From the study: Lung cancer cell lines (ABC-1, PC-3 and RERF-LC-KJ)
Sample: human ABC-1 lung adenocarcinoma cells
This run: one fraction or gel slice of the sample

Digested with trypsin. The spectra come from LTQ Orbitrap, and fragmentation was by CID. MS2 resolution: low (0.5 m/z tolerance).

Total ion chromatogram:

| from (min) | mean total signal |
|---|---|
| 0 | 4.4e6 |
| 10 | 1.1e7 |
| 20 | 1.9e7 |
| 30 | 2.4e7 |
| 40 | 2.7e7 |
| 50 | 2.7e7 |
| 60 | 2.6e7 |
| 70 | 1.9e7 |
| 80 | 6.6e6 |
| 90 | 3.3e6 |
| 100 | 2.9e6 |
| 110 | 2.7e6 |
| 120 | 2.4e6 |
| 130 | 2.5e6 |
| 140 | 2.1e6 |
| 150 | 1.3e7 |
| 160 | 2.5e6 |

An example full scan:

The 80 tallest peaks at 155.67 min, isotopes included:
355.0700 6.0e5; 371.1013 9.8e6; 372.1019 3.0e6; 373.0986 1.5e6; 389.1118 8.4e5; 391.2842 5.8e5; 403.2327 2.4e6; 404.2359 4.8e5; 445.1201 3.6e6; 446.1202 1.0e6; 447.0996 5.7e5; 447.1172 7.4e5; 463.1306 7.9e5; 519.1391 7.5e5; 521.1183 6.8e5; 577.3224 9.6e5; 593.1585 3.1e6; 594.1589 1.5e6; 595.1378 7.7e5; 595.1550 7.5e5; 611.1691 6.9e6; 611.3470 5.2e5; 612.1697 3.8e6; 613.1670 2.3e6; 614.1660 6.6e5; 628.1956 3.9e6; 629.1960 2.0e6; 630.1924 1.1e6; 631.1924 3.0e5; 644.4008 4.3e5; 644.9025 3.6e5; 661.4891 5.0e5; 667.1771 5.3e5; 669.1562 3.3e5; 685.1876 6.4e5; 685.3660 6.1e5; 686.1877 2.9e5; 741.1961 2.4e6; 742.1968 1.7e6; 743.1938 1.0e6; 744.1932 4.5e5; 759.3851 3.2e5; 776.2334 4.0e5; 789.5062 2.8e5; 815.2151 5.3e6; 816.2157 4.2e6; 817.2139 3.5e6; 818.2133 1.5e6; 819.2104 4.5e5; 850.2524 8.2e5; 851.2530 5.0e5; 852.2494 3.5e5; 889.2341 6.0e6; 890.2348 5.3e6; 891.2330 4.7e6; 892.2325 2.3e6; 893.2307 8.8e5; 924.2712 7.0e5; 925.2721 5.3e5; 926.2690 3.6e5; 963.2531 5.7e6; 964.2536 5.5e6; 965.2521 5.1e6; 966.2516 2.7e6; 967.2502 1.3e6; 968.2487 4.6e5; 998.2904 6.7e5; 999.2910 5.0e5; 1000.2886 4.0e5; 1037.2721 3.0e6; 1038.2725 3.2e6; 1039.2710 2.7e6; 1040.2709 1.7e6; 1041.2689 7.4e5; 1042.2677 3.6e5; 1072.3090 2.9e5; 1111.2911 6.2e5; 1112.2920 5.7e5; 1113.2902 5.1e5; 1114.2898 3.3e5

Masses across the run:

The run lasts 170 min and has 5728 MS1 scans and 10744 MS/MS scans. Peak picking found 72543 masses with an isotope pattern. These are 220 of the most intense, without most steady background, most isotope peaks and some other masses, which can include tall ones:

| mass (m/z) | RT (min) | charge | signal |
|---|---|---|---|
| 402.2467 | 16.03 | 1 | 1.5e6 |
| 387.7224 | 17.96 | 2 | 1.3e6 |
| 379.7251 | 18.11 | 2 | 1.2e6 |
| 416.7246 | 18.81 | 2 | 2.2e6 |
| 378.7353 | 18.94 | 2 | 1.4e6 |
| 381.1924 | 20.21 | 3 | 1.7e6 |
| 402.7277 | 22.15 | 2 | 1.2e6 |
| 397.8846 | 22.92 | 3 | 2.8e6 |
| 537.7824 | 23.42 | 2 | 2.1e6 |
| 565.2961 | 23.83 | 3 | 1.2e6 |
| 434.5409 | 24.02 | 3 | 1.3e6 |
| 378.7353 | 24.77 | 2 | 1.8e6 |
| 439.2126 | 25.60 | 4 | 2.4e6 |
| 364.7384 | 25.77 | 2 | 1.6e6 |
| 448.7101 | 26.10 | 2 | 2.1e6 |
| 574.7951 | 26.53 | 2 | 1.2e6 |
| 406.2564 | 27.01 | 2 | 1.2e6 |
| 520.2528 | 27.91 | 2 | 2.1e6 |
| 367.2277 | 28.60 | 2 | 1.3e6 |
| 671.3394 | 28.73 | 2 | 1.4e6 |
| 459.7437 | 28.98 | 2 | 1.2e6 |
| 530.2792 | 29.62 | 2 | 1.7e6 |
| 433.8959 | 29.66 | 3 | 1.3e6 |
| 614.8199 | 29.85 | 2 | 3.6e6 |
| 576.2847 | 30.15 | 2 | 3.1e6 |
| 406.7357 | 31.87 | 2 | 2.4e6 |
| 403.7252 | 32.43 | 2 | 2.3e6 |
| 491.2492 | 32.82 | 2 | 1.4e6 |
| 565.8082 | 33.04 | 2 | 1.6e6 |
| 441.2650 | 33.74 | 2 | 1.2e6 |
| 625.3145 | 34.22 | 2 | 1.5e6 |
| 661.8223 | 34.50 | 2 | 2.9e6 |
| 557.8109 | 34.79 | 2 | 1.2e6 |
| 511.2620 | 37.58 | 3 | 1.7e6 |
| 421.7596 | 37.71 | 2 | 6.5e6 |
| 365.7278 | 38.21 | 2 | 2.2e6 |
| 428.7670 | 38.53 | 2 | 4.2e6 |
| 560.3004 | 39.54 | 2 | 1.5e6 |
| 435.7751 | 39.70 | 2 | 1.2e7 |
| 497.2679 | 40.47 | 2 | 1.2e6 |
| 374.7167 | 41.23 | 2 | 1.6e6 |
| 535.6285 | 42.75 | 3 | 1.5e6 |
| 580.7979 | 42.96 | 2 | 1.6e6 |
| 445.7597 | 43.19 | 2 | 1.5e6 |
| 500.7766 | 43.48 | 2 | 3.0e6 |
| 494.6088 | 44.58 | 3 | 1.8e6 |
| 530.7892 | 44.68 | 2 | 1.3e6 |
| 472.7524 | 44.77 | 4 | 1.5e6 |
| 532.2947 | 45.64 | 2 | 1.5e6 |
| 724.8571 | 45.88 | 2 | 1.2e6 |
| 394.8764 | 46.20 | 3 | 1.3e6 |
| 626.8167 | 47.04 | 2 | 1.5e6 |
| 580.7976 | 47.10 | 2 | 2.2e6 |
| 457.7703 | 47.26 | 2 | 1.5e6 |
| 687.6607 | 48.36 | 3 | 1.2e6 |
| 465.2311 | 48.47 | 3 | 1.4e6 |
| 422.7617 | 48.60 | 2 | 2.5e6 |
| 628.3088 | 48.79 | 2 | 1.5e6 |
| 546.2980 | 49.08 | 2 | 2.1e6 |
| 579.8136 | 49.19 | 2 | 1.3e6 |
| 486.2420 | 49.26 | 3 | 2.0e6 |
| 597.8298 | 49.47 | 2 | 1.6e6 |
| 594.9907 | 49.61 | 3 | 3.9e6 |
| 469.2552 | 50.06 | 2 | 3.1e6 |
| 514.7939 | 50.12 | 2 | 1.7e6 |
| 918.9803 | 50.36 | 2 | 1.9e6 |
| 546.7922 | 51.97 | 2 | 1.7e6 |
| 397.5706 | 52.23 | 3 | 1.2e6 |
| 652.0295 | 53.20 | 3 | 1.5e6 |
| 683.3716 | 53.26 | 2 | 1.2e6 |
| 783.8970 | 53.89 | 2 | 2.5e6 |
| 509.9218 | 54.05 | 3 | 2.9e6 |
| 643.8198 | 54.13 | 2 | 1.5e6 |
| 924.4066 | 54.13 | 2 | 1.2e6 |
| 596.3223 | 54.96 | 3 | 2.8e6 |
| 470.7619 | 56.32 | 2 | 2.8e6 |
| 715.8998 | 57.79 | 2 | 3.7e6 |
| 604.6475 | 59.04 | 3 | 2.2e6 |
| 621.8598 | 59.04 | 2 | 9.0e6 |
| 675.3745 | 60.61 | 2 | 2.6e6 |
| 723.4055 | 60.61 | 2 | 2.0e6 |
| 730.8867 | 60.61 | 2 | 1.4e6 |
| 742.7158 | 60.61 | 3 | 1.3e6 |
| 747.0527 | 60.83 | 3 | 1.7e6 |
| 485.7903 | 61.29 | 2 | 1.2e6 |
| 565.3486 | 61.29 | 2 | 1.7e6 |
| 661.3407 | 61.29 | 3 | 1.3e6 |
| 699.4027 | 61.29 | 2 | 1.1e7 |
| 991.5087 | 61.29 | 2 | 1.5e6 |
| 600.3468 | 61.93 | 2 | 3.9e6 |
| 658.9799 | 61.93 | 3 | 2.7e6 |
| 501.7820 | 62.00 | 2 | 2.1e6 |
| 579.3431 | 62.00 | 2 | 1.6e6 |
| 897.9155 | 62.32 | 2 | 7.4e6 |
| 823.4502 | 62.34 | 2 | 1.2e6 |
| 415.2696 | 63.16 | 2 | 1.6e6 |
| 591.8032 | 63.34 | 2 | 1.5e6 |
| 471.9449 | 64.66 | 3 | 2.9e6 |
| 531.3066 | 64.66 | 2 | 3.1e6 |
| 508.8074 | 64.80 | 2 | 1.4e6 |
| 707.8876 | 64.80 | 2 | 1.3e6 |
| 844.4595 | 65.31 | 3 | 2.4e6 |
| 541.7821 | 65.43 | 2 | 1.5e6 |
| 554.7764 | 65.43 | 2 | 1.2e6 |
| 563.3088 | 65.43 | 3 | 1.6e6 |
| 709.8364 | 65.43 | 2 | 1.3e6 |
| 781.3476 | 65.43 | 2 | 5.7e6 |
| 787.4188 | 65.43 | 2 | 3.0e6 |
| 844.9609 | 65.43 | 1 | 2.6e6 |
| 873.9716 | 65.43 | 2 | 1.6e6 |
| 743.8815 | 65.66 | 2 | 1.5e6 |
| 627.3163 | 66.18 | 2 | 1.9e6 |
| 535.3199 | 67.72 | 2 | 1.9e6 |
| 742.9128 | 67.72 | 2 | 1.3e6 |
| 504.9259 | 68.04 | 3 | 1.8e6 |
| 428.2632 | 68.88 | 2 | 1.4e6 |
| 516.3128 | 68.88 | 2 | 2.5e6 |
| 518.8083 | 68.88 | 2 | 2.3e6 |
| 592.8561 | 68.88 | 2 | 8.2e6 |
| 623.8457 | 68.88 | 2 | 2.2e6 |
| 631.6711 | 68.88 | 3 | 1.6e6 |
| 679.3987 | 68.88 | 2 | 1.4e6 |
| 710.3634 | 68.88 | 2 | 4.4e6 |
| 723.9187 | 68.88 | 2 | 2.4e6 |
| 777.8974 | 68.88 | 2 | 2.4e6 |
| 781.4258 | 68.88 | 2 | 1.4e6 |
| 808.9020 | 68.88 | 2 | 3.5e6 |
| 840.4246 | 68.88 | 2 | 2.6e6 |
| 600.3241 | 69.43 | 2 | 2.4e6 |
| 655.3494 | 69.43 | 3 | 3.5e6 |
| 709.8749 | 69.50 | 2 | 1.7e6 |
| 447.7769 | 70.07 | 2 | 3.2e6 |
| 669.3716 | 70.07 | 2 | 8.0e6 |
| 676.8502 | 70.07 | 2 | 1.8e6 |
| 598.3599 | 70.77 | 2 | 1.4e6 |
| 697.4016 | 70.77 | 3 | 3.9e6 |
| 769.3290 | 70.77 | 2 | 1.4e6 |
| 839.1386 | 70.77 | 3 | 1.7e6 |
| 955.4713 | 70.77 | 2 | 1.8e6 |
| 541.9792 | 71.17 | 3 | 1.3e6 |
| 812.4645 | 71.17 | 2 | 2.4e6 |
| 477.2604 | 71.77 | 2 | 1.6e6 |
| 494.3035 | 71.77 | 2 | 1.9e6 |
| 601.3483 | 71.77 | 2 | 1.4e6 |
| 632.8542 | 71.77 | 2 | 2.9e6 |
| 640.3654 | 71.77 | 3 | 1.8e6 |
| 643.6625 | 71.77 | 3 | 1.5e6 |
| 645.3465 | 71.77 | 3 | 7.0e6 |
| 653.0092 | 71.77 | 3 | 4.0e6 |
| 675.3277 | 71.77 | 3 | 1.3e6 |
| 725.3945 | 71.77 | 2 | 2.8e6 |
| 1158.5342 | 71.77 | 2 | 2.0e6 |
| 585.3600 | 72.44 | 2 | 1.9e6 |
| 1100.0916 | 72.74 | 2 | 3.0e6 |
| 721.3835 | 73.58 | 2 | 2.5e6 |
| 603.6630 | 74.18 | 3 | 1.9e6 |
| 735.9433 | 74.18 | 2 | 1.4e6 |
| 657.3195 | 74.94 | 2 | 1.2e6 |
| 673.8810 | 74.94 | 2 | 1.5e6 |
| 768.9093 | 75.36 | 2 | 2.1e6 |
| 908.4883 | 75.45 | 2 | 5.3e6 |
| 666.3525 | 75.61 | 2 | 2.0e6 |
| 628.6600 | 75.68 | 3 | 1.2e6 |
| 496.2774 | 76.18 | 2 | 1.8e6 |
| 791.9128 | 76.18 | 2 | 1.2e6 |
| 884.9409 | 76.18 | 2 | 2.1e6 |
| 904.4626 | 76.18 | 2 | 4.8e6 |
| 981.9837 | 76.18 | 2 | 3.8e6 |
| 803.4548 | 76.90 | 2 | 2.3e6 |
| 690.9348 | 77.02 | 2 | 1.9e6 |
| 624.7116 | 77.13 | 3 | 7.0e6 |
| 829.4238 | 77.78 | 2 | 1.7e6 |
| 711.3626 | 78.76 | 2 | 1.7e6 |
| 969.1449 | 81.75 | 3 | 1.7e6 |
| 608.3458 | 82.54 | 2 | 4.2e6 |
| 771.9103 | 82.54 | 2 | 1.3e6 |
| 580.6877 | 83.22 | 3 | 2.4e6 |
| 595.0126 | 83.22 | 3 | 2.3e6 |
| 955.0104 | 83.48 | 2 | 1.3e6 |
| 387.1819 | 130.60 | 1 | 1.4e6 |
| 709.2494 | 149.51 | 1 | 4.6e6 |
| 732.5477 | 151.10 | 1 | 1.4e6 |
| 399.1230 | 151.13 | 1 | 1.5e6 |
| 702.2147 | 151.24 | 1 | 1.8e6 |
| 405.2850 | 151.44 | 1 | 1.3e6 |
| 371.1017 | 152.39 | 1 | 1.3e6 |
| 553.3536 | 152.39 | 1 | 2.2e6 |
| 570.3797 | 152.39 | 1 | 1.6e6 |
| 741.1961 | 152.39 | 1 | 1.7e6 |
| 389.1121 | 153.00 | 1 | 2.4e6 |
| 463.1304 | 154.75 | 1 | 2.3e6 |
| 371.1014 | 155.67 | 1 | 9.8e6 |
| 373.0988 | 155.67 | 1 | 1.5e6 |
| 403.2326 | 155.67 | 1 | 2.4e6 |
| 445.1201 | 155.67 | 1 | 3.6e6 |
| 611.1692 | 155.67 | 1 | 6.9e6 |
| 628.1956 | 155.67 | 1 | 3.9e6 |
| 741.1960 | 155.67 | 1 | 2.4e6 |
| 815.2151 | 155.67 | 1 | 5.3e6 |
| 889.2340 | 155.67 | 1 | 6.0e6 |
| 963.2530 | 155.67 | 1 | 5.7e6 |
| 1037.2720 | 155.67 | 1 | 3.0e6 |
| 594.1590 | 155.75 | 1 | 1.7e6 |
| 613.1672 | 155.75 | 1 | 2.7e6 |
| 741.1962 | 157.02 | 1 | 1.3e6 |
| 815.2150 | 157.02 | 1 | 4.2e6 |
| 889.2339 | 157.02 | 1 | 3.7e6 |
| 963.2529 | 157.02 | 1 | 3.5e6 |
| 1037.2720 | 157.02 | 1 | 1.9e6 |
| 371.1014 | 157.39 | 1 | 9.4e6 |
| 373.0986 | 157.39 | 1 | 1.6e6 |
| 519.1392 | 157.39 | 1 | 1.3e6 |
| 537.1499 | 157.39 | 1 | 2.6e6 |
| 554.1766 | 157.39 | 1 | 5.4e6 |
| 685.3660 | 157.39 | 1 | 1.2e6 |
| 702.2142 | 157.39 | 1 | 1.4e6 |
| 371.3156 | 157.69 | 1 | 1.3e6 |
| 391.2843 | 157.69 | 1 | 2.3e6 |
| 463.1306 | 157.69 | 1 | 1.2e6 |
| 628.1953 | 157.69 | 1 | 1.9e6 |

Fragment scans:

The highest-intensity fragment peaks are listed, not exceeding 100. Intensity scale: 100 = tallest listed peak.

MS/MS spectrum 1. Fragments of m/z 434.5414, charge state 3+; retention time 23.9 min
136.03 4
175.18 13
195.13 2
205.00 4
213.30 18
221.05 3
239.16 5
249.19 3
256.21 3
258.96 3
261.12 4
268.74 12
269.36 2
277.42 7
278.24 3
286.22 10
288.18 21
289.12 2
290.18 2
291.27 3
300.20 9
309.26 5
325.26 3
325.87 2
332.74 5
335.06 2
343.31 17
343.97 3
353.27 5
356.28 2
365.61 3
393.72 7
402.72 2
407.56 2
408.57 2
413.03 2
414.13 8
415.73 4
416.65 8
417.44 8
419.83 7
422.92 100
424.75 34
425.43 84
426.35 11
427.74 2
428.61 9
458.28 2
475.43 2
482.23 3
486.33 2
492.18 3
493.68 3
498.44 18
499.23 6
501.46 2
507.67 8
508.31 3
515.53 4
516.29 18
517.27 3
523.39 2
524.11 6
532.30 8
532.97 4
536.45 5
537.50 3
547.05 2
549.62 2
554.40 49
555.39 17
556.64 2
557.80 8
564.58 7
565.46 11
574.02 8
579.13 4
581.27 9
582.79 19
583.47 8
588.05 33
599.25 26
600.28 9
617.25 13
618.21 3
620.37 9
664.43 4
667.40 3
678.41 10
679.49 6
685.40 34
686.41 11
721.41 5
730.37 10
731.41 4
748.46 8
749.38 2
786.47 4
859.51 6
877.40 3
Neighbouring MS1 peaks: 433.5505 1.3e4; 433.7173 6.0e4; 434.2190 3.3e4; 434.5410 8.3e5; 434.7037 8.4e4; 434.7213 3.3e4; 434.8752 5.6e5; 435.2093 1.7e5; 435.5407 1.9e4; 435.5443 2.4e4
Fragment annotation: 175.18 [y1] | 288.18 [y2] | 425.43 [y3] | 213.30 [y3++] | 554.40 [y4] | 685.40 [y5] | 343.31 [y5++] | 786.47 [y6] | 393.72 [y6++] | 532.30 [y8++] | 582.79 [y9++] | 239.16 [b2] | 353.27 [b3] | 516.29 [b4] | 617.25 [b5] | 748.46 [b6] | 877.40 [b7] | 507.67 [b8++] | 300.20 [b5-H2O++] | 730.37 [b6-H2O] | 325.26 [a3] | 428.61 [p-H2O+++] | 426.35 [y3 M+1] | 517.27 [b4 M+1] | 555.39 [y4 M+1] | 618.21 [b5 M+1] | 686.41 [y5 M+1] | 731.41 [b6-H2O M+1] | 749.38 [b6 M+1]
Sequence: HTNYTMEHIR
ID confidence: very strong
Source protein: Alpha-actinin-4 (ACTN4, O43707) (or a close relative)

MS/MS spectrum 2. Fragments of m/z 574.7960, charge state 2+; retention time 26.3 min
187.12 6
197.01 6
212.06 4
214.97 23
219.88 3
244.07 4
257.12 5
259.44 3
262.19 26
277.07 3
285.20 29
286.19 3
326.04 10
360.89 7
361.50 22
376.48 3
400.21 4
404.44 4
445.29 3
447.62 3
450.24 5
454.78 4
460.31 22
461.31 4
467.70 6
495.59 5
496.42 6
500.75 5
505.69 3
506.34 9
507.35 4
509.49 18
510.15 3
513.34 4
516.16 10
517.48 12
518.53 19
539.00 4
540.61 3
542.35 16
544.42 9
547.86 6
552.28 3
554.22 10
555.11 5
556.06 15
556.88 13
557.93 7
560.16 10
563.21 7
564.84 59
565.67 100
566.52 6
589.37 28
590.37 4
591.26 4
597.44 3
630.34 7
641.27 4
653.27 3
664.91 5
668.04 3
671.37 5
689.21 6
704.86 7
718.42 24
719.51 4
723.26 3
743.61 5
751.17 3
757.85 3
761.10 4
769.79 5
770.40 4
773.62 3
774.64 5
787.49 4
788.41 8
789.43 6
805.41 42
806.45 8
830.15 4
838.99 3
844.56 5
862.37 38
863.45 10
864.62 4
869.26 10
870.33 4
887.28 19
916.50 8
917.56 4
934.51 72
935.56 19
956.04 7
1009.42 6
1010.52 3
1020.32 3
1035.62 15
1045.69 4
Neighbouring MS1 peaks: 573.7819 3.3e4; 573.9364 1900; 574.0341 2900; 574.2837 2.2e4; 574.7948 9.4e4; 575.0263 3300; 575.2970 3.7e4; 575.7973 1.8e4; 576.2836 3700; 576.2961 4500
Fragment annotation: 262.19 [y2] | 460.31 [y4] | 589.37 [y5] | 718.42 [y6] | 805.41 [y7] | 934.51 [y8] | 1035.62 [y9] | 518.53 [y9++] | 560.16 [b5] | 788.41 [b7] | 787.49 [y7-H2O] | 916.50 [y8-H2O] | 542.35 [b5-H2O] | 671.37 [b6-H2O] | 770.40 [b7-H2O] | 187.12 [a2] | 565.67 [p-H2O++] | 461.31 [y4 M+1] | 590.37 [y5 M+1] | 719.51 [y6 M+1] | 806.45 [y7 M+1] | 917.56 [y8-H2O M+1] | 935.56 [y8 M+1]
Sequence: ITESEEVVSR
ID confidence: very strong
Source protein: Prelamin-A/C (LMNA, P02545)

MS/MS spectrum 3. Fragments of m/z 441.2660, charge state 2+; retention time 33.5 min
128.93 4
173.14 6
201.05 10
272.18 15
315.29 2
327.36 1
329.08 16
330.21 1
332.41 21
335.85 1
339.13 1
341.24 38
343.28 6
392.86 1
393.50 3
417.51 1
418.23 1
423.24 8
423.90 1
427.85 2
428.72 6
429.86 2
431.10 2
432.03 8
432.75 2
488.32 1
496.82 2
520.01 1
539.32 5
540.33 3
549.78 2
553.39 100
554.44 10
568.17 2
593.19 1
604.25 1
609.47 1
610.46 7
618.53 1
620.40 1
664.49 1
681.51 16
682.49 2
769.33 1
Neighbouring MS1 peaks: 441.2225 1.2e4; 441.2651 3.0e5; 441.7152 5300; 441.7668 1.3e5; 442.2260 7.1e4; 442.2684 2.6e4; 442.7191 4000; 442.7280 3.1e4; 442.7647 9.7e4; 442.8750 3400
Fragment annotation: 272.18 [y2] | 343.28 [y3] | 553.39 [y5] | 681.51 [y6] | 341.24 [y6++] | 201.05 [b2] | 329.08 [b3] | 539.32 [b5] | 610.46 [b6] | 173.14 [a2] | 554.44 [y5 M+1] | 682.49 [y6 M+1]
Sequence: SLQPLAPR
ID confidence: strong
Source protein: Major vault protein (MVP, Q14764)

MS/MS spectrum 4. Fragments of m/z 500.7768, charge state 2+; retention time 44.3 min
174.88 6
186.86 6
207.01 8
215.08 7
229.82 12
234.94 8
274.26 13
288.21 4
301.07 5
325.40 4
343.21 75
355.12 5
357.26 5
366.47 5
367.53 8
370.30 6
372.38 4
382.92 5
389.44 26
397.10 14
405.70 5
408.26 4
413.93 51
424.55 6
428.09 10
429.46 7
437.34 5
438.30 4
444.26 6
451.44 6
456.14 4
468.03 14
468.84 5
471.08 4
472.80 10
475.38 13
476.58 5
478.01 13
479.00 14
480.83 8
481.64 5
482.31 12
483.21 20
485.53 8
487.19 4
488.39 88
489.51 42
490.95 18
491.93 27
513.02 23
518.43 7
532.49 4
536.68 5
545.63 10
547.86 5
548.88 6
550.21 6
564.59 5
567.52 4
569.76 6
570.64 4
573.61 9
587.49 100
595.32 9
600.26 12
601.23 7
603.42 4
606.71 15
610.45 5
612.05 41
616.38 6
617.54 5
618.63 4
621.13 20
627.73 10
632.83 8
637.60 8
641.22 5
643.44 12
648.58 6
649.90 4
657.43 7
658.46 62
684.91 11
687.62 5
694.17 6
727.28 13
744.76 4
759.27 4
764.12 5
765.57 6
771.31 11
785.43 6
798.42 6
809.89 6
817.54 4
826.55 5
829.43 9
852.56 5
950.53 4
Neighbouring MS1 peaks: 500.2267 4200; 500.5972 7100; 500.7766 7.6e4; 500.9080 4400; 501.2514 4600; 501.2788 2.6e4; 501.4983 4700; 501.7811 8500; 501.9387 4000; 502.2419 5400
Fragment annotation: 274.26 [y2] | 389.44 [y3] | 488.39 [y4] | 587.49 [y5] | 658.46 [y6] | 771.31 [y7] | 343.21 [b3] | 727.28 [b7] | 826.55 [b8] | 397.10 [b4-NH3] | 595.32 [b6-NH3] | 491.93 [p-H2O++]
Sequence: NDLAVVDVR
ID confidence: very strong
Source protein: Nucleolin (NCL, P19338)

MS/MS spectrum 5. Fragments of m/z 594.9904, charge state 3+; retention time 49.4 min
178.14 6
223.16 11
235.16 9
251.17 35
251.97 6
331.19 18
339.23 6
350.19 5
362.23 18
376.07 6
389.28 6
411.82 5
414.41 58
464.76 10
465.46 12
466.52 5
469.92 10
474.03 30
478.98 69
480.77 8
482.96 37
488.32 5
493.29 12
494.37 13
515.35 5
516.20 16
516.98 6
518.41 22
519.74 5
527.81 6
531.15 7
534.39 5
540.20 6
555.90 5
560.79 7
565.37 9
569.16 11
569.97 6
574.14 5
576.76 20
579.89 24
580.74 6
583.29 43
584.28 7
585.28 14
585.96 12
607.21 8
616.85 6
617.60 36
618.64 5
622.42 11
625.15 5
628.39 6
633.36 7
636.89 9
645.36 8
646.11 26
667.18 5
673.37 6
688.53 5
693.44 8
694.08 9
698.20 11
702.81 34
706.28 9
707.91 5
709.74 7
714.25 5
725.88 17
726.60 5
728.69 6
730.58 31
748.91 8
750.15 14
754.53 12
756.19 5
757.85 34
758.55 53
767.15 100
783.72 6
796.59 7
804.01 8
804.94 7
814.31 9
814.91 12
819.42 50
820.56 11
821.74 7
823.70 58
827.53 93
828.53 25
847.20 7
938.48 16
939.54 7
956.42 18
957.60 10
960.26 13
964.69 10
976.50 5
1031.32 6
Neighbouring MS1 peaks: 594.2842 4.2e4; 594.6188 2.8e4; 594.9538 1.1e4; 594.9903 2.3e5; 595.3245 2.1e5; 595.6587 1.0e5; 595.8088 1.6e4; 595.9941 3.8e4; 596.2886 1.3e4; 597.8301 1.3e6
Fragment annotation: 389.28 [y3] | 518.41 [y4] | 617.60 [y5] | 730.58 [y6] | 827.53 [y7] | 414.41 [y7++] | 964.69 [y8] | 482.96 [y8++] | 646.11 [y11++] | 702.81 [y12++] | 767.15 [y13++] | 823.70 [y14++] | 251.17 [b2] | 493.29 [b4] | 607.21 [b5] | 819.42 [b7] | 956.42 [b8] | 478.98 [b8++] | 633.36 [b11++] | 698.20 [b12++] | 362.23 [b3-H2O] | 938.48 [b8-H2O] | 469.92 [b8-H2O++] | 223.16 [a2] | 618.64 [y5 M+1] | 820.56 [b7 M+1] | 828.53 [y7 M+1] | 939.54 [b8-H2O M+1] | 957.60 [b8 M+1]
Sequence: HLEINPDHPIVETLR
ID confidence: very strong
Source protein: Heat shock protein HSP 90-beta (HSP90AB1, P08238)

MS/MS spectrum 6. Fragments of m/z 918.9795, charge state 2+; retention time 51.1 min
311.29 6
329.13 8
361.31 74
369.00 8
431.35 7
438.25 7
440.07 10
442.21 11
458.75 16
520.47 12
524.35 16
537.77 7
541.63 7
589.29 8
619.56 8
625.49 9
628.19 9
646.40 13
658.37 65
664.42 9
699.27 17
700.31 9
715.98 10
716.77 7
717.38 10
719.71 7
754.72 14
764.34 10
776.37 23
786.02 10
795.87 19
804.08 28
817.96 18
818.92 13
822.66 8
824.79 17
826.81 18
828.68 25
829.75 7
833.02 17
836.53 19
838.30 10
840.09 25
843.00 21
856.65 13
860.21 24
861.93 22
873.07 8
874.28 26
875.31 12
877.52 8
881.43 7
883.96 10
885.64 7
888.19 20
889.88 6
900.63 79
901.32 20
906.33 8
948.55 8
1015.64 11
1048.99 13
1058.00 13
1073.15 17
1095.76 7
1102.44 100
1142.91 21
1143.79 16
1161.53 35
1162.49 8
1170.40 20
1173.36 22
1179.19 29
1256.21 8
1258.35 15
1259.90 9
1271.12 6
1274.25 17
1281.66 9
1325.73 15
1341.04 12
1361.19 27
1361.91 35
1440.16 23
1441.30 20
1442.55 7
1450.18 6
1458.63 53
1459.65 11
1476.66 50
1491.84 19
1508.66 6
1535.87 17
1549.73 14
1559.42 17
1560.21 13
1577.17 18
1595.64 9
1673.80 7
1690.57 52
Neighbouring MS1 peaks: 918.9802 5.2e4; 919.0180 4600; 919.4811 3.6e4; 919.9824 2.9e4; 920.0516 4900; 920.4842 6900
Fragment annotation: 361.31 [y3] | 658.37 [y6] | 900.63 [y8] | 1015.64 [y9] | 1102.44 [y10] | 1173.36 [y11] | 1361.91 [y13] | 1508.66 [y14] | 329.13 [b3] | 664.42 [b6] | 1476.66 [b14] | 1690.57 [b16] | 311.29 [b3-H2O] | 717.38 [b7-H2O] | 1161.53 [b11-H2O] | 1258.35 [b12-H2O] | 1458.63 [b14-H2O] | 1673.80 [b16-NH3] | 1162.49 [b11-H2O M+1] | 1459.65 [b14-H2O M+1]
Sequence: SQIFSTASDNQPTVTIK
ID confidence: very strong
Source protein: Endoplasmic reticulum chaperone BiP (HSPA5, P11021)

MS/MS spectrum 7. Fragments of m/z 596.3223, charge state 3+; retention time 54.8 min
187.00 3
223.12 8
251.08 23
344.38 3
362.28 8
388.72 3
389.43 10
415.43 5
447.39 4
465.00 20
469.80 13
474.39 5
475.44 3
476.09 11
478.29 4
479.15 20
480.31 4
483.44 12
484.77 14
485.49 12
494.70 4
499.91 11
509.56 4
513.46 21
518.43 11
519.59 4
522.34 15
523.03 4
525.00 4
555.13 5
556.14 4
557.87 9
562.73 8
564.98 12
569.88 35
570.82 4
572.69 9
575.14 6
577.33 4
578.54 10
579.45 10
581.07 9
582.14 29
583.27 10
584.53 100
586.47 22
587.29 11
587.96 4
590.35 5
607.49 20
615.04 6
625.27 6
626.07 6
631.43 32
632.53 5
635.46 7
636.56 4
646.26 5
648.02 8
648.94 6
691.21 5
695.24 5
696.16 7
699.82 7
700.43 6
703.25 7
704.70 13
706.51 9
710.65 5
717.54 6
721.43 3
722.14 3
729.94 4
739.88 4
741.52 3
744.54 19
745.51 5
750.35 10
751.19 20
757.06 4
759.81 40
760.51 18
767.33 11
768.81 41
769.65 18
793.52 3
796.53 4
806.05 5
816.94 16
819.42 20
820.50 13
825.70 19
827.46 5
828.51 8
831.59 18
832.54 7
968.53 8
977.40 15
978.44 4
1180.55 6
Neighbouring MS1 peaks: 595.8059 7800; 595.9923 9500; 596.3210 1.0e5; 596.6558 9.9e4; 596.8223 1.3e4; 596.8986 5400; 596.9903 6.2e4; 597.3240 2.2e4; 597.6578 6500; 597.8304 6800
Fragment annotation: 389.43 [y3] | 518.43 [y4] | 631.43 [y5] | 744.54 [y6] | 831.59 [y7] | 968.53 [y8] | 484.77 [y8++] | 648.02 [y11++] | 704.70 [y12++] | 768.81 [y13++] | 825.70 [y14++] | 251.08 [b2] | 607.49 [b5] | 819.42 [b7] | 479.15 [b8++] | 522.34 [b9++] | 635.46 [b11++] | 750.35 [b13++] | 469.80 [b8-H2O++] | 569.88 [b10-H2O++] | 519.59 [y4 M+1] | 632.53 [y5 M+1] | 745.51 [y6 M+1] | 820.50 [b7 M+1] | 832.54 [y7 M+1]
Sequence: HLEINPDHSIIETLR
ID confidence: very strong
Source protein: Heat shock protein HSP 90-alpha (HSP90AA1, P07900)

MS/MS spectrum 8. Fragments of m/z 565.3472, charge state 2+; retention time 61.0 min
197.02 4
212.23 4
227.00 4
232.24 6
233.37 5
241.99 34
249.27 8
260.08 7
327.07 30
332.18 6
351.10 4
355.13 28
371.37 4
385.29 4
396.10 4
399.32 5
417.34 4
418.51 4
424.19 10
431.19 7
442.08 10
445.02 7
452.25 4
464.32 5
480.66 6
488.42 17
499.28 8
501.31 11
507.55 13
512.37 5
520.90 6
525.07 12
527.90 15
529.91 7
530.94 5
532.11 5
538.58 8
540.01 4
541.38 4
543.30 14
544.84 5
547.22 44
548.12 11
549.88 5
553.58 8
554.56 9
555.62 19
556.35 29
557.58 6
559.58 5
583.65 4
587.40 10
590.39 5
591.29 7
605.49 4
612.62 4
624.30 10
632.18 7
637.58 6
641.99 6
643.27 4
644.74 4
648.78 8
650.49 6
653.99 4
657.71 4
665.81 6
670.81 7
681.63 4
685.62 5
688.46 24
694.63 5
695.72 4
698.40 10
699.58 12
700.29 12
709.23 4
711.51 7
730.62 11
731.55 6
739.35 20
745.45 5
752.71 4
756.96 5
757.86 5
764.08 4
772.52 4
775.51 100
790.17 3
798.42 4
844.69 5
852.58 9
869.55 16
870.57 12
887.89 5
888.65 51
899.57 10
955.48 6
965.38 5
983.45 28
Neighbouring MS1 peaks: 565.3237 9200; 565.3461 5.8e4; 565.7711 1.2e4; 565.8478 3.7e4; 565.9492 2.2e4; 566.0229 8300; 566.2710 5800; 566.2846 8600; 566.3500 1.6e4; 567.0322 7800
Fragment annotation: 260.08 [y2] | 488.42 [y4] | 587.40 [y5] | 688.46 [y6] | 775.51 [y7] | 888.65 [y8] | 501.31 [y9++] | 241.99 [b3] | 355.13 [b4] | 543.30 [b6] | 983.45 [b10] | 424.19 [b5-H2O] | 624.30 [b7-H2O] | 852.58 [b9-H2O] | 556.35 [p-H2O++]
Sequence: AGIISTVEVLK
ID confidence: very strong
Source protein: Puromycin-sensitive aminopeptidase (NPEPPS, P55786)

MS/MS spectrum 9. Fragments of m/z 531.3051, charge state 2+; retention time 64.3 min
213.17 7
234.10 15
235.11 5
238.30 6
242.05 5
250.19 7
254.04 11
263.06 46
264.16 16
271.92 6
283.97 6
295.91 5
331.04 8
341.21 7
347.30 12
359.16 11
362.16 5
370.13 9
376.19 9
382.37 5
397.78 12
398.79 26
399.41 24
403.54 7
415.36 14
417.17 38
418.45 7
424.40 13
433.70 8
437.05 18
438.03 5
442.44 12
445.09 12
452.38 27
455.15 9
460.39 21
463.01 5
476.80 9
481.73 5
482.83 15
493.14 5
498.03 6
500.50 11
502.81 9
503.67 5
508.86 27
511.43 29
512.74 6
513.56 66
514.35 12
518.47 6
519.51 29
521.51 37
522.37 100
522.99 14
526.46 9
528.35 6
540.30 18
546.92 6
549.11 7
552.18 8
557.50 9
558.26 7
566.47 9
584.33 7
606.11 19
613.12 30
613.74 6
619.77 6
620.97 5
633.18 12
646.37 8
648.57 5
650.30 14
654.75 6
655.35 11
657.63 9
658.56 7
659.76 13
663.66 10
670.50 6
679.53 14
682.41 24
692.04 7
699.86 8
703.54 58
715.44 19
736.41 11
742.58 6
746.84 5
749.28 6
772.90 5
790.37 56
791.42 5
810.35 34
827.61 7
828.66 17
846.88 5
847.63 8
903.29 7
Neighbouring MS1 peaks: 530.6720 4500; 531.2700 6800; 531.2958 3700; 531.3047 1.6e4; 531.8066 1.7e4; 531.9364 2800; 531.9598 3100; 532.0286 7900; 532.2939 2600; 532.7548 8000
Fragment annotation: 234.10 [y2] | 347.30 [y3] | 460.39 [y4] | 646.37 [y5] | 703.54 [y6] | 790.37 [y7] | 452.38 [y8++] | 502.81 [y9++] | 359.16 [b4] | 715.44 [b7] | 828.66 [b8] | 341.21 [b4-H2O] | 584.33 [b6-H2O] | 522.37 [p-H2O++] | 791.42 [y7 M+1]
Sequence: GTLSGWILSK
ID confidence: very strong
Source protein: Calnexin (CANX, P27824)

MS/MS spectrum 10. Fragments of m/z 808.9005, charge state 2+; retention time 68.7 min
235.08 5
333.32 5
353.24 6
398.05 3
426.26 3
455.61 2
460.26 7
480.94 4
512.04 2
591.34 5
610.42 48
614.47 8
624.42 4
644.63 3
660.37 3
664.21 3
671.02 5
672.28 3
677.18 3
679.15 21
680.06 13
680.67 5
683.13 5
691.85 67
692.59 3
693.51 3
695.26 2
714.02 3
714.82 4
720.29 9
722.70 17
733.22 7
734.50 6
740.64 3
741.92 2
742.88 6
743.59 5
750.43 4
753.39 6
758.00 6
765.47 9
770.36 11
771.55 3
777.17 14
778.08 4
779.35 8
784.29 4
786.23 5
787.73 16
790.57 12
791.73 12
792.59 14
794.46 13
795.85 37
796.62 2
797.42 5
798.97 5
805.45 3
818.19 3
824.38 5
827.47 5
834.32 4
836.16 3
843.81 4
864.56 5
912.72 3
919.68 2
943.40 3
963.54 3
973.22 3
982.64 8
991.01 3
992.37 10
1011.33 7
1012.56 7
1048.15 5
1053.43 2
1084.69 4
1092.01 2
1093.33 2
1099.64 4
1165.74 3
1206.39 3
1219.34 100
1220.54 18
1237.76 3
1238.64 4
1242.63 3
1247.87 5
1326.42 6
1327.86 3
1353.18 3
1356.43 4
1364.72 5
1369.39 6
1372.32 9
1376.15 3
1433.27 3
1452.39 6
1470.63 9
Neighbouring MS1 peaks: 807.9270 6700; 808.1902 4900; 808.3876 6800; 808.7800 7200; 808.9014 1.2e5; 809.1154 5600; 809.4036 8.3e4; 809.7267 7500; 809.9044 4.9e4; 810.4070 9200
Fragment annotation: 460.26 [y4] | 591.34 [y5] | 765.47 [y7] | 864.56 [y8] | 1219.34 [y11] | 610.42 [y11++] | 691.85 [y12++] | 235.08 [b2] | 398.05 [b3] | 624.42 [b5] | 753.39 [b6] | 1470.63 [b13] | 660.37 [y6-H2O] | 1364.72 [y12-H2O] | 834.32 [b7-H2O] | 1238.64 [b11-H2O] | 1220.54 [y11 M+1]
Sequence: SFYPEEVSSMVLTK
ID confidence: very strong
Source protein: Heat shock cognate 71 kDa protein (HSPA8, P11142)

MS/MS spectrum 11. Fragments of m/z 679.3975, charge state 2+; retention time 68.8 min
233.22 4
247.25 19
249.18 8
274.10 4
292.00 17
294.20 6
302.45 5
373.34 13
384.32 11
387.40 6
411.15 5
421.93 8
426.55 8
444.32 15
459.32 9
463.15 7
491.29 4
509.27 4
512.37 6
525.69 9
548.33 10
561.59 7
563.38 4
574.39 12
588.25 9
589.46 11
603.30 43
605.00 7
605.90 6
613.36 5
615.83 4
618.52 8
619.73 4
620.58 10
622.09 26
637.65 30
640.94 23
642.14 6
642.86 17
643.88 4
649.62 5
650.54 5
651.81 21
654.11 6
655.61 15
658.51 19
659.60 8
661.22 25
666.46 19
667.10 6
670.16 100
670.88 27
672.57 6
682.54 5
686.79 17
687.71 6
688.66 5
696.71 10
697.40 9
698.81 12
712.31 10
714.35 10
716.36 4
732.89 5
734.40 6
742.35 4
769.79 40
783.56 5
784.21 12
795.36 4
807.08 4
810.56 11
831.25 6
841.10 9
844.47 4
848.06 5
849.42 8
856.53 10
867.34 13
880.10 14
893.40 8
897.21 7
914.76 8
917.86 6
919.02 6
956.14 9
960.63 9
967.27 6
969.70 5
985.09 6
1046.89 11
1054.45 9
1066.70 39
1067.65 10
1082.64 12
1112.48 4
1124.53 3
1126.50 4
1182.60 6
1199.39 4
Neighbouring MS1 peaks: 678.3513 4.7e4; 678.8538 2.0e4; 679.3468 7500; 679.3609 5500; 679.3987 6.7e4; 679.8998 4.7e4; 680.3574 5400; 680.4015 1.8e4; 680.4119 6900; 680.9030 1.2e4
Fragment annotation: 373.34 [y3] | 444.32 [y4] | 769.79 [y7] | 856.53 [y8] | 969.70 [y9] | 1066.70 [y10] | 292.00 [b2] | 589.46 [b5] | 914.76 [b8] | 1082.64 [b10] | 274.10 [b2-H2O] | 783.56 [b7-H2O] | 670.16 [p-H2O++] | 1067.65 [y10 M+1]
Sequence: QYPISLVLAPTR
ID confidence: strong
Not ruled out: QYPISVLLAPTR - very weak
Source protein: ATP-dependent RNA helicase DDX3X (DDX3X, O00571) (or a close relative)

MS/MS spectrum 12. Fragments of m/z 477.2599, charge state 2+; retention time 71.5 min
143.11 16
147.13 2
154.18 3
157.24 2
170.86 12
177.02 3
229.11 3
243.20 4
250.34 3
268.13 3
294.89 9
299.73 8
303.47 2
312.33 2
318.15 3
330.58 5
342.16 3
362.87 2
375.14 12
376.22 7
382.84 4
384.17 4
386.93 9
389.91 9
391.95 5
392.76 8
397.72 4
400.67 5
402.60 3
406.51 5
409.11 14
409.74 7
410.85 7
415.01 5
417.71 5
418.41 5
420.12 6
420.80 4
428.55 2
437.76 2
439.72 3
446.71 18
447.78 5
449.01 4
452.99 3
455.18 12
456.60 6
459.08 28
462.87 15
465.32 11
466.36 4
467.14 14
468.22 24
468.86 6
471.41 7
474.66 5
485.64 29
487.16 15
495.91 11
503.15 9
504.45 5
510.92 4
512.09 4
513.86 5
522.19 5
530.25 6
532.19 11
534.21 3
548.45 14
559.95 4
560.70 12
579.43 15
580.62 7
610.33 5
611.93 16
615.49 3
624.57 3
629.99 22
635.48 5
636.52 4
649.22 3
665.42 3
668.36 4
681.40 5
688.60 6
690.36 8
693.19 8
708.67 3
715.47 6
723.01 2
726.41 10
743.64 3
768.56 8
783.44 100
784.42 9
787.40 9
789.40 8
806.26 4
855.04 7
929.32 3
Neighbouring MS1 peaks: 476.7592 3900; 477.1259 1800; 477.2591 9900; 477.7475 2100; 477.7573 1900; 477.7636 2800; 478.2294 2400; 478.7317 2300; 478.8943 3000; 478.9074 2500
Fragment annotation: 147.13 [y1] | 579.43 [y5] | 726.41 [y6] | 783.44 [y7] | 375.14 [b4] | 789.40 [b8-H2O] | 143.11 [a2] | 468.22 [p-H2O++] | 580.62 [y5 M+1] | 784.42 [y7 M+1]
Sequence: GIGFGDIFK
ID confidence: very strong
Source protein: CD2-associated protein (CD2AP, Q9Y5K6)

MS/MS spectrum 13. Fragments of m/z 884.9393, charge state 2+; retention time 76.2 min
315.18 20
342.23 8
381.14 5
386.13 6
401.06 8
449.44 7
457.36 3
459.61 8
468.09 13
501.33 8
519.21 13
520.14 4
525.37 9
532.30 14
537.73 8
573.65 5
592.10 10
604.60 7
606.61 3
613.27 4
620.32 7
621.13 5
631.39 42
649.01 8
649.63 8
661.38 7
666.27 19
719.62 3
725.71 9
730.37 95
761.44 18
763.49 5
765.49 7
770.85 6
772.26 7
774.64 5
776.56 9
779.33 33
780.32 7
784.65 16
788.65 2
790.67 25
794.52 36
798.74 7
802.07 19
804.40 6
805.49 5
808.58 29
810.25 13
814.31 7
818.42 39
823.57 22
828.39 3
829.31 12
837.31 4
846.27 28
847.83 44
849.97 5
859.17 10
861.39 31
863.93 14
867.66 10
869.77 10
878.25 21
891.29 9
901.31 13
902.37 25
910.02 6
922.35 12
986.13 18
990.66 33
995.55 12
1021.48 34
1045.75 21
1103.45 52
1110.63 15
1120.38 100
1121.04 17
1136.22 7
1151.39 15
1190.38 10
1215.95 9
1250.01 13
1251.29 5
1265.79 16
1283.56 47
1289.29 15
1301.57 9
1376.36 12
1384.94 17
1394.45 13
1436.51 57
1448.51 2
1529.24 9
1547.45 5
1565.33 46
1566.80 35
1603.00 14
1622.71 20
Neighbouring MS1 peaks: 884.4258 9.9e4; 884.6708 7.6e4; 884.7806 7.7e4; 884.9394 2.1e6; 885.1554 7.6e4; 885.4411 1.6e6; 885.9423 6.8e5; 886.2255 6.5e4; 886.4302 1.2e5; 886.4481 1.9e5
Fragment annotation: 519.21 [y5] | 666.27 [y6] | 779.33 [y7] | 1021.48 [y9] | 1120.38 [y10] | 1283.56 [y11] | 990.66 [b9] | 1103.45 [b10] | 1436.51 [b13] | 1622.71 [b15] | 315.18 [y3-H2O] | 386.13 [y4-H2O] | 468.09 [b5-H2O] | 631.39 [b6-H2O] | 730.37 [b7-H2O] | 520.14 [y5 M+1] | 780.32 [y7 M+1]
Sequence: VGEVTYVELLM(ox)DAEGK
ID confidence: very strong
Source protein: Heterogeneous nuclear ribonucleoprotein M (HNRNPM, P52272)

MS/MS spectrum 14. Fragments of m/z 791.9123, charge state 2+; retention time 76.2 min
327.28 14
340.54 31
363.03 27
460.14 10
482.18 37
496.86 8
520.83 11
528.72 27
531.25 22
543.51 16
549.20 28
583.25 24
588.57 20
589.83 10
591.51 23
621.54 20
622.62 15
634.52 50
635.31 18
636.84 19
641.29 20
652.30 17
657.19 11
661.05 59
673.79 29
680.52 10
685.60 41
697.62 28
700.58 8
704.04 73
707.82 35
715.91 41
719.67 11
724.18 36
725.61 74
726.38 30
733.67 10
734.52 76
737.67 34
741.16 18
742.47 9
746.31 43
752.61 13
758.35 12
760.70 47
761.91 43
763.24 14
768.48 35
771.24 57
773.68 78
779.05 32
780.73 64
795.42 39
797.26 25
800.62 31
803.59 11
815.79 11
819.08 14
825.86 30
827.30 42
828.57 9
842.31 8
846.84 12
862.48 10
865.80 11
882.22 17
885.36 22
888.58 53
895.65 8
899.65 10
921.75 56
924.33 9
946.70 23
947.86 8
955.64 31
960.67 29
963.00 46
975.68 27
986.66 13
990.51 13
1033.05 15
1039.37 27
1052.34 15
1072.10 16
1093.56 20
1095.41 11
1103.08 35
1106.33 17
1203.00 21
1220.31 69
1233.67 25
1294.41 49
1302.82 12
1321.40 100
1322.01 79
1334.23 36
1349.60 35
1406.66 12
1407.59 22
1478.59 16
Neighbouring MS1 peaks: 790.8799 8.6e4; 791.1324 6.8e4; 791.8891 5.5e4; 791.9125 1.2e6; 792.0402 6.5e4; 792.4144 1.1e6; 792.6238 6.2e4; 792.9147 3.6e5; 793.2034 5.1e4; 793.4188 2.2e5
Fragment annotation: 460.14 [y4] | 591.51 [y5] | 862.48 [y8] | 990.51 [y9] | 363.03 [b3] | 1349.60 [b12]
Sequence: NFTTEQVTAMLLSK
ID confidence: very strong
Source protein: Heat shock 70 kDa protein 4 (HSPA4, P34932)

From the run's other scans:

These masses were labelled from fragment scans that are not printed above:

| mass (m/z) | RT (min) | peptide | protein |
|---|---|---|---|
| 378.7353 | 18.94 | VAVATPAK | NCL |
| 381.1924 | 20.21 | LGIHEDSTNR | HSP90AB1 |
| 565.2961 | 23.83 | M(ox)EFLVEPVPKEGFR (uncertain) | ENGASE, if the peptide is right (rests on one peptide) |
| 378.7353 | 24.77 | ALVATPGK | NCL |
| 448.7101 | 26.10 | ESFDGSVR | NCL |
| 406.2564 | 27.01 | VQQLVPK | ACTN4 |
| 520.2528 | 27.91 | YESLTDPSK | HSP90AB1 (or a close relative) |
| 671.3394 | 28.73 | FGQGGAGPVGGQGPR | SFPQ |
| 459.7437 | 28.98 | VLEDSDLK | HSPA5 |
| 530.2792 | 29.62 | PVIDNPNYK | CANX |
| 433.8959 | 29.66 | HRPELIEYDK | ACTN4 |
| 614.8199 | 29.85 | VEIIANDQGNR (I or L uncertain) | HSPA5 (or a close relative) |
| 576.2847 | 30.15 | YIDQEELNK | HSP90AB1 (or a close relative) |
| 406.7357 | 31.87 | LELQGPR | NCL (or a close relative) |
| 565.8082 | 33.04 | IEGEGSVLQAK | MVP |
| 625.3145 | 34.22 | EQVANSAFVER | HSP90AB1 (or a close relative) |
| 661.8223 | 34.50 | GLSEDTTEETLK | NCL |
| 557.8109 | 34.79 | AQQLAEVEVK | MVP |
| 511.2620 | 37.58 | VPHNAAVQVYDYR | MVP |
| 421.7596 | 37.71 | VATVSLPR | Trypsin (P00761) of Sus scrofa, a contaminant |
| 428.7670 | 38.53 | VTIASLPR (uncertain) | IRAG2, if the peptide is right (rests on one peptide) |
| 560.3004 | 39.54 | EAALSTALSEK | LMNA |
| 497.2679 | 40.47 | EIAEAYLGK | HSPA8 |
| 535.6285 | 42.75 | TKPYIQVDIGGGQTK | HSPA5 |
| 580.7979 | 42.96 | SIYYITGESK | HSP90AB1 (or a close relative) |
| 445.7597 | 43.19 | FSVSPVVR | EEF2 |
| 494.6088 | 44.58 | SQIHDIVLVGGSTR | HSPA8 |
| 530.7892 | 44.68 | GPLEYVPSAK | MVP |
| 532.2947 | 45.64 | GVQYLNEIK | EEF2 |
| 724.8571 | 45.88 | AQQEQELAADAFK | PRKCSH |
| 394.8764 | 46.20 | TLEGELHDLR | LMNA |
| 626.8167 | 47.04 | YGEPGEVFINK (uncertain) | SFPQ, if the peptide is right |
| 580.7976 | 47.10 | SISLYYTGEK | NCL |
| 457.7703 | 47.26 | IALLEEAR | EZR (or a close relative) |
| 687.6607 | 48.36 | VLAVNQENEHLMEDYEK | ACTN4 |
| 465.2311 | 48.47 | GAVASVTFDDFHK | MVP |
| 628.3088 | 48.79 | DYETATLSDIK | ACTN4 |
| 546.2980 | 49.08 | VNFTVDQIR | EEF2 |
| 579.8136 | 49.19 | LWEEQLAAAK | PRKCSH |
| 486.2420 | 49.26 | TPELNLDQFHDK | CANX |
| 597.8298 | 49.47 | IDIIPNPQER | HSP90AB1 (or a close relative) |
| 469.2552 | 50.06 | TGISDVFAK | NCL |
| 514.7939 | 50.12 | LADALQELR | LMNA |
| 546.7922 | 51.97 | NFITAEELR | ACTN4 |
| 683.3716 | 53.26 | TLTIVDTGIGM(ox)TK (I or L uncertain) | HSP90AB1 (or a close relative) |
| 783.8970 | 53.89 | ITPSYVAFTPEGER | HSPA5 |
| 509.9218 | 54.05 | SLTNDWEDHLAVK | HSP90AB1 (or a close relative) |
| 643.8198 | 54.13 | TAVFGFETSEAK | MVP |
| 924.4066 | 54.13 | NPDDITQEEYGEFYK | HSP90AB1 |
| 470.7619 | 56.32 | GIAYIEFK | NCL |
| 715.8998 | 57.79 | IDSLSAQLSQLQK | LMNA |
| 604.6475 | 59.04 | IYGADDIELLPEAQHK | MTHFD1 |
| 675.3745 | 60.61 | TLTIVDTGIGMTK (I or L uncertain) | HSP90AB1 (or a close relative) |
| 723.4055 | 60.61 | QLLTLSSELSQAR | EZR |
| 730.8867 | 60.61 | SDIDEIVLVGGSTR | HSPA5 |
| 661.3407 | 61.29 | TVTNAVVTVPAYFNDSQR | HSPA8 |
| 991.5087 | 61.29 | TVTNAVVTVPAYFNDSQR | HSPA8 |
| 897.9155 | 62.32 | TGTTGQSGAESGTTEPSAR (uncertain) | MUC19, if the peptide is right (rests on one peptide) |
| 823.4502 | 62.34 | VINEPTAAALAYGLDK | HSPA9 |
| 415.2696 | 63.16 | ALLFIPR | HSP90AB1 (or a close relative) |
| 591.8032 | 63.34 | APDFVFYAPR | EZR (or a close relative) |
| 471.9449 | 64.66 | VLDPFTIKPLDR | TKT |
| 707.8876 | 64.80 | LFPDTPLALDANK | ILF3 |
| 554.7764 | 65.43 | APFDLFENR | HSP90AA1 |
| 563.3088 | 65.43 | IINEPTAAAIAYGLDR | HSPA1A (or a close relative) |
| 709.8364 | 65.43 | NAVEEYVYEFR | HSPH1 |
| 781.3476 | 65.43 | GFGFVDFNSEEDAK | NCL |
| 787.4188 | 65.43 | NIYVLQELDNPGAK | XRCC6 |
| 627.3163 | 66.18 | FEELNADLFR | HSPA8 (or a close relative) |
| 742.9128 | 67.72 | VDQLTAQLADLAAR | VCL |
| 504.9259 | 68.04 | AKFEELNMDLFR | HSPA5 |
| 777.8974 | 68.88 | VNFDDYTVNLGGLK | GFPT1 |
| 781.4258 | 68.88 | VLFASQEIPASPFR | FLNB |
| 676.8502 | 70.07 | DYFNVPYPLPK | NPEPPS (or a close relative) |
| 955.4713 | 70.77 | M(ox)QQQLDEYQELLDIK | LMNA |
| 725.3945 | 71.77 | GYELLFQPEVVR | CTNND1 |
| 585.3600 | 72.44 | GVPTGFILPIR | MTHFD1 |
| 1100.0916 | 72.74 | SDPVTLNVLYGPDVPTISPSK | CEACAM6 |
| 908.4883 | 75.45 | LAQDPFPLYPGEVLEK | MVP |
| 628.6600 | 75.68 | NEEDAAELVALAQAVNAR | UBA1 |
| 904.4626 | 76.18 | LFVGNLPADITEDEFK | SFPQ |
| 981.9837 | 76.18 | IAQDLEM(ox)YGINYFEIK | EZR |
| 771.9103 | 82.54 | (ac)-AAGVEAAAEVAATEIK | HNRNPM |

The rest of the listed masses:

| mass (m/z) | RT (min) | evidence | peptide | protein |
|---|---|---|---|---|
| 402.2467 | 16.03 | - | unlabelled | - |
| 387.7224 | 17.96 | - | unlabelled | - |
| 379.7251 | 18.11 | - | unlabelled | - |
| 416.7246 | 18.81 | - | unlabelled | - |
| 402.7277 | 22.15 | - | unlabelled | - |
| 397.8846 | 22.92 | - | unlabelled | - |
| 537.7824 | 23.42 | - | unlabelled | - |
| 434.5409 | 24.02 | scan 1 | HTNYTMEHIR | ACTN4 (or a close relative) |
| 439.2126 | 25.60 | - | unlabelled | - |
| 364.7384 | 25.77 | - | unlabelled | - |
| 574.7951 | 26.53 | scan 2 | ITESEEVVSR | LMNA |
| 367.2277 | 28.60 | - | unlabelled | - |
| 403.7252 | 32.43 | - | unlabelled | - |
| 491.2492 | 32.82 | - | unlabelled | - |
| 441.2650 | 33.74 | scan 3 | SLQPLAPR | MVP |
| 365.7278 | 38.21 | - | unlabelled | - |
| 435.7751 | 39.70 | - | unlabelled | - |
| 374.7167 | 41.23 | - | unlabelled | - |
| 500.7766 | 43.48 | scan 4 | NDLAVVDVR | NCL |
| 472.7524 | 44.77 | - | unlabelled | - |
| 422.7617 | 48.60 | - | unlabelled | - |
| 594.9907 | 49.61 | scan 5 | HLEINPDHPIVETLR | HSP90AB1 |
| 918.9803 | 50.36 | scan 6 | SQIFSTASDNQPTVTIK | HSPA5 |
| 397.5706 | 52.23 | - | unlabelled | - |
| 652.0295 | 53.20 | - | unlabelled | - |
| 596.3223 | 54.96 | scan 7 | HLEINPDHSIIETLR | HSP90AA1 |
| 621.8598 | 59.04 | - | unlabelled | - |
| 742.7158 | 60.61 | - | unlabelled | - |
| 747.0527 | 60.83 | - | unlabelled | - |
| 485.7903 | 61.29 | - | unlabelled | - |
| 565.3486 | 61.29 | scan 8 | AGIISTVEVLK | NPEPPS |
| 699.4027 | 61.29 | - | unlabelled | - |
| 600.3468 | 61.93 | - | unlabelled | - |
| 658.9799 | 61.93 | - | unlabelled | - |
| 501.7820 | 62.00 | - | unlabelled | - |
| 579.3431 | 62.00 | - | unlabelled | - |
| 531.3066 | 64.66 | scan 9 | GTLSGWILSK | CANX |
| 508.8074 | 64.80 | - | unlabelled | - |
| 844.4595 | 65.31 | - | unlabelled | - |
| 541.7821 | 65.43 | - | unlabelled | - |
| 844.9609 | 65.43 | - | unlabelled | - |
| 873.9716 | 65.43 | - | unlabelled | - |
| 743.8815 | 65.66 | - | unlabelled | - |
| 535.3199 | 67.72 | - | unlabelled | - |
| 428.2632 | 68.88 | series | probably a PEG-type polymer or detergent, one of a series with steps of C2H4O | - |
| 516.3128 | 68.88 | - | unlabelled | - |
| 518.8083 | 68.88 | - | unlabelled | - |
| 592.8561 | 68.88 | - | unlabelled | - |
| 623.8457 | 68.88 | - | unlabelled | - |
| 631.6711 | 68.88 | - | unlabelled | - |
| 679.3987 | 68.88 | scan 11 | QYPISLVLAPTR | DDX3X (or a close relative) |
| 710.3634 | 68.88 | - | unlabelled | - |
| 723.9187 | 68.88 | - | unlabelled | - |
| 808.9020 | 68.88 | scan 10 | SFYPEEVSSMVLTK | HSPA8 |
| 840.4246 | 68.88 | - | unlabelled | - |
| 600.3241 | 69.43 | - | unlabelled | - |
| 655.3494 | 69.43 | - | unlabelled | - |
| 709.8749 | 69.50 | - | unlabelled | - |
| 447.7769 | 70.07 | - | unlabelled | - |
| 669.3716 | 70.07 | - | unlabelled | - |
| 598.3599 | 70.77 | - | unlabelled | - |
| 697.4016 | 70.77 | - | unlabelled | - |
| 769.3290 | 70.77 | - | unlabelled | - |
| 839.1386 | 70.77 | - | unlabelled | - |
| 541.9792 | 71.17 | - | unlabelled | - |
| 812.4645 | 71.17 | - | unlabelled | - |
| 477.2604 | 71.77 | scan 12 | GIGFGDIFK | CD2AP |
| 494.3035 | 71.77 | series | probably a PEG-type polymer or detergent, one of a series with steps of C2H4O | - |
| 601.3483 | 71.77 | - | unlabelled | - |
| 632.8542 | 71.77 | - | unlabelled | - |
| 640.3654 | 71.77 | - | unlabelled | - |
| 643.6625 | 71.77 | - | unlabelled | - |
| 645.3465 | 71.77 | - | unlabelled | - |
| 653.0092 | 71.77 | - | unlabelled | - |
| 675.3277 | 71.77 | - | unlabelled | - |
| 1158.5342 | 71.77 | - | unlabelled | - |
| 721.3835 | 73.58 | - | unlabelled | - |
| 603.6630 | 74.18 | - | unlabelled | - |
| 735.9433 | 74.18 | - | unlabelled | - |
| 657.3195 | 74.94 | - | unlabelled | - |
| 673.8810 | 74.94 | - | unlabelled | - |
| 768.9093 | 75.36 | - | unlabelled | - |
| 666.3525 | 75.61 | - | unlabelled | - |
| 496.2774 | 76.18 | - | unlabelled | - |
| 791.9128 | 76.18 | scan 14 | NFTTEQVTAMLLSK | HSPA4 |
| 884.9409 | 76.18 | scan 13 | VGEVTYVELLM(ox)DAEGK | HNRNPM |
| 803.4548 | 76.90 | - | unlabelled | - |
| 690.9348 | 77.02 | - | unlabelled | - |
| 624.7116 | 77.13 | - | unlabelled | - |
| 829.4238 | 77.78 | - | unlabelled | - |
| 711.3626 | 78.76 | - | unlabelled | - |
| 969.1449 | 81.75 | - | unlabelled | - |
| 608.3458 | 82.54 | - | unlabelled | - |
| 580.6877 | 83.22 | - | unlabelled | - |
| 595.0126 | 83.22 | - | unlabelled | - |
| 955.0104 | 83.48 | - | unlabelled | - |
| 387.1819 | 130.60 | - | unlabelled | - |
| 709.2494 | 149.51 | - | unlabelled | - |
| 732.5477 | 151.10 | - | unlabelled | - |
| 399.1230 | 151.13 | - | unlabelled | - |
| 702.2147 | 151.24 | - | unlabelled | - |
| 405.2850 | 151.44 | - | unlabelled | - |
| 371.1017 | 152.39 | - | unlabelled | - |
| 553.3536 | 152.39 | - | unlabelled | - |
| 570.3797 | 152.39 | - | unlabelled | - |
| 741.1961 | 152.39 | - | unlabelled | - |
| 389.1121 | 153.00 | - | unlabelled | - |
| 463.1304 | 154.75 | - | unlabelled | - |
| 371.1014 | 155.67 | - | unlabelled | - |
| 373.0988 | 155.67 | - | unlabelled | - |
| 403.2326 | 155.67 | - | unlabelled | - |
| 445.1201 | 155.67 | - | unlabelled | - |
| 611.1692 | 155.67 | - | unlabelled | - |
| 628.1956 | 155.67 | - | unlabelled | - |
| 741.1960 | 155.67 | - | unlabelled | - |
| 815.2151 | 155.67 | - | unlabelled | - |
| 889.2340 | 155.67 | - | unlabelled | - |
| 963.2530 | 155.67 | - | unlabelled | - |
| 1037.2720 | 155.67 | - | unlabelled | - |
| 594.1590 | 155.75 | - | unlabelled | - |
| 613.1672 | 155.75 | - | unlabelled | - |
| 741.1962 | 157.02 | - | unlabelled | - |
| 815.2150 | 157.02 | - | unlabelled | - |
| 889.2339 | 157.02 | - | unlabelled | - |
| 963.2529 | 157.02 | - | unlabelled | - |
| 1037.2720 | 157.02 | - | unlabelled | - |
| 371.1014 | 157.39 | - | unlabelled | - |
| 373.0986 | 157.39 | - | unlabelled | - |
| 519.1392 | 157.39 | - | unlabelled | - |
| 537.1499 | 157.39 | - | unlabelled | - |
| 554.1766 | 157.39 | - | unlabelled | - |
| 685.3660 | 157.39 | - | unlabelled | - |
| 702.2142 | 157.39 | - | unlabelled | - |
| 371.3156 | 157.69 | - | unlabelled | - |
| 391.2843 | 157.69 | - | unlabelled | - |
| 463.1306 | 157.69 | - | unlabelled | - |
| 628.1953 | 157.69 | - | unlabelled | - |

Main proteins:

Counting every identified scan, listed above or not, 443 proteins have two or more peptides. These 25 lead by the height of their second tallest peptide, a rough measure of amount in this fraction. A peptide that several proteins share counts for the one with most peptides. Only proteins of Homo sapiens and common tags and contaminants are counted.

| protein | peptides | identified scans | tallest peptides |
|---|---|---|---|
| Heat shock protein HSP 90-beta (HSP90AB1, P08238) | 33 | 63 | 4.4e6 3.9e6 3.1e6 |
| Trypsin (P00761, Sus scrofa), a common contaminant | 5 | 14 | 6.5e6 3.8e6 3.6e5 |
| Endoplasmic reticulum chaperone BiP (HSPA5, P11021) | 33 | 83 | 6.3e6 3.6e6 2.8e6 |
| Nucleolin (NCL, P19338) | 28 | 47 | 5.7e6 3.2e6 3.1e6 |
| Heat shock cognate 71 kDa protein (HSPA8, P11142) | 24 | 49 | 3.5e6 2.2e6 1.9e6 |
| Elongation factor 2 (EEF2, P13639) | 35 | 53 | 2.1e6 2.0e6 1.5e6 |
| Ezrin (EZR, P15311) | 23 | 41 | 3.8e6 2.0e6 1.6e6 |
| Calnexin (CANX, P27824) | 26 | 40 | 3.1e6 2.0e6 1.7e6 |
| C-1-tetrahydrofolate synthase, cytoplasmic (MTHFD1, P11586) | 36 | 49 | 2.2e6 1.9e6 1.3e6 |
| Prelamin-A/C (LMNA, P02545) | 39 | 61 | 3.7e6 1.8e6 1.7e6 |
| Major vault protein (MVP, Q14764) | 39 | 60 | 5.3e6 1.8e6 1.7e6 |
| Alpha-actinin-4 (ACTN4, O43707) | 51 | 81 | 3.7e6 1.7e6 1.5e6 |
| Puromycin-sensitive aminopeptidase (NPEPPS, P55786) | 24 | 28 | 1.8e6 1.7e6 8.4e5 |
| Splicing factor, proline- and glutamine-rich (SFPQ, P23246) | 22 | 50 | 4.8e6 1.5e6 1.4e6 |
| Heterogeneous nuclear ribonucleoprotein M (HNRNPM, P52272) | 37 | 61 | 2.1e6 1.3e6 5.9e5 |
| Glucosidase 2 subunit beta (PRKCSH, P14314) | 14 | 21 | 6.1e6 1.3e6 1.2e6 |
| Heat shock protein HSP 90-alpha (HSP90AA1, P07900) | 16 | 26 | 2.8e6 1.2e6 1.1e6 |
| Endoplasmin (HSP90B1, P14625) | 26 | 37 | 3.4e6 1.1e6 1.0e6 |
| Elongation factor 1-alpha 1 (EEF1A1, P68104) (or a close relative) | 11 | 13 | 1.3e6 1.1e6 9.6e5 |
| Heat shock 70 kDa protein 1A (HSPA1A, P0DMV8) | 19 | 26 | 1.6e6 9.8e5 7.5e5 |
| Catenin alpha-1 (CTNNA1, P35221) | 29 | 36 | 9.3e5 9.2e5 5.6e5 |
| Src substrate cortactin (CTTN, Q14247) | 25 | 31 | 1.2e6 9.1e5 6.1e5 |
| Vinculin (VCL, P18206) | 41 | 53 | 1.3e6 9.0e5 5.8e5 |
| Intercellular adhesion molecule 1 (ICAM1, P05362) | 10 | 10 | 9.2e5 8.3e5 1.9e5 |
| Actin, cytoplasmic 2 (ACTG1, P63261) (or a close relative) | 11 | 19 | 9.9e5 8.2e5 7.5e5 |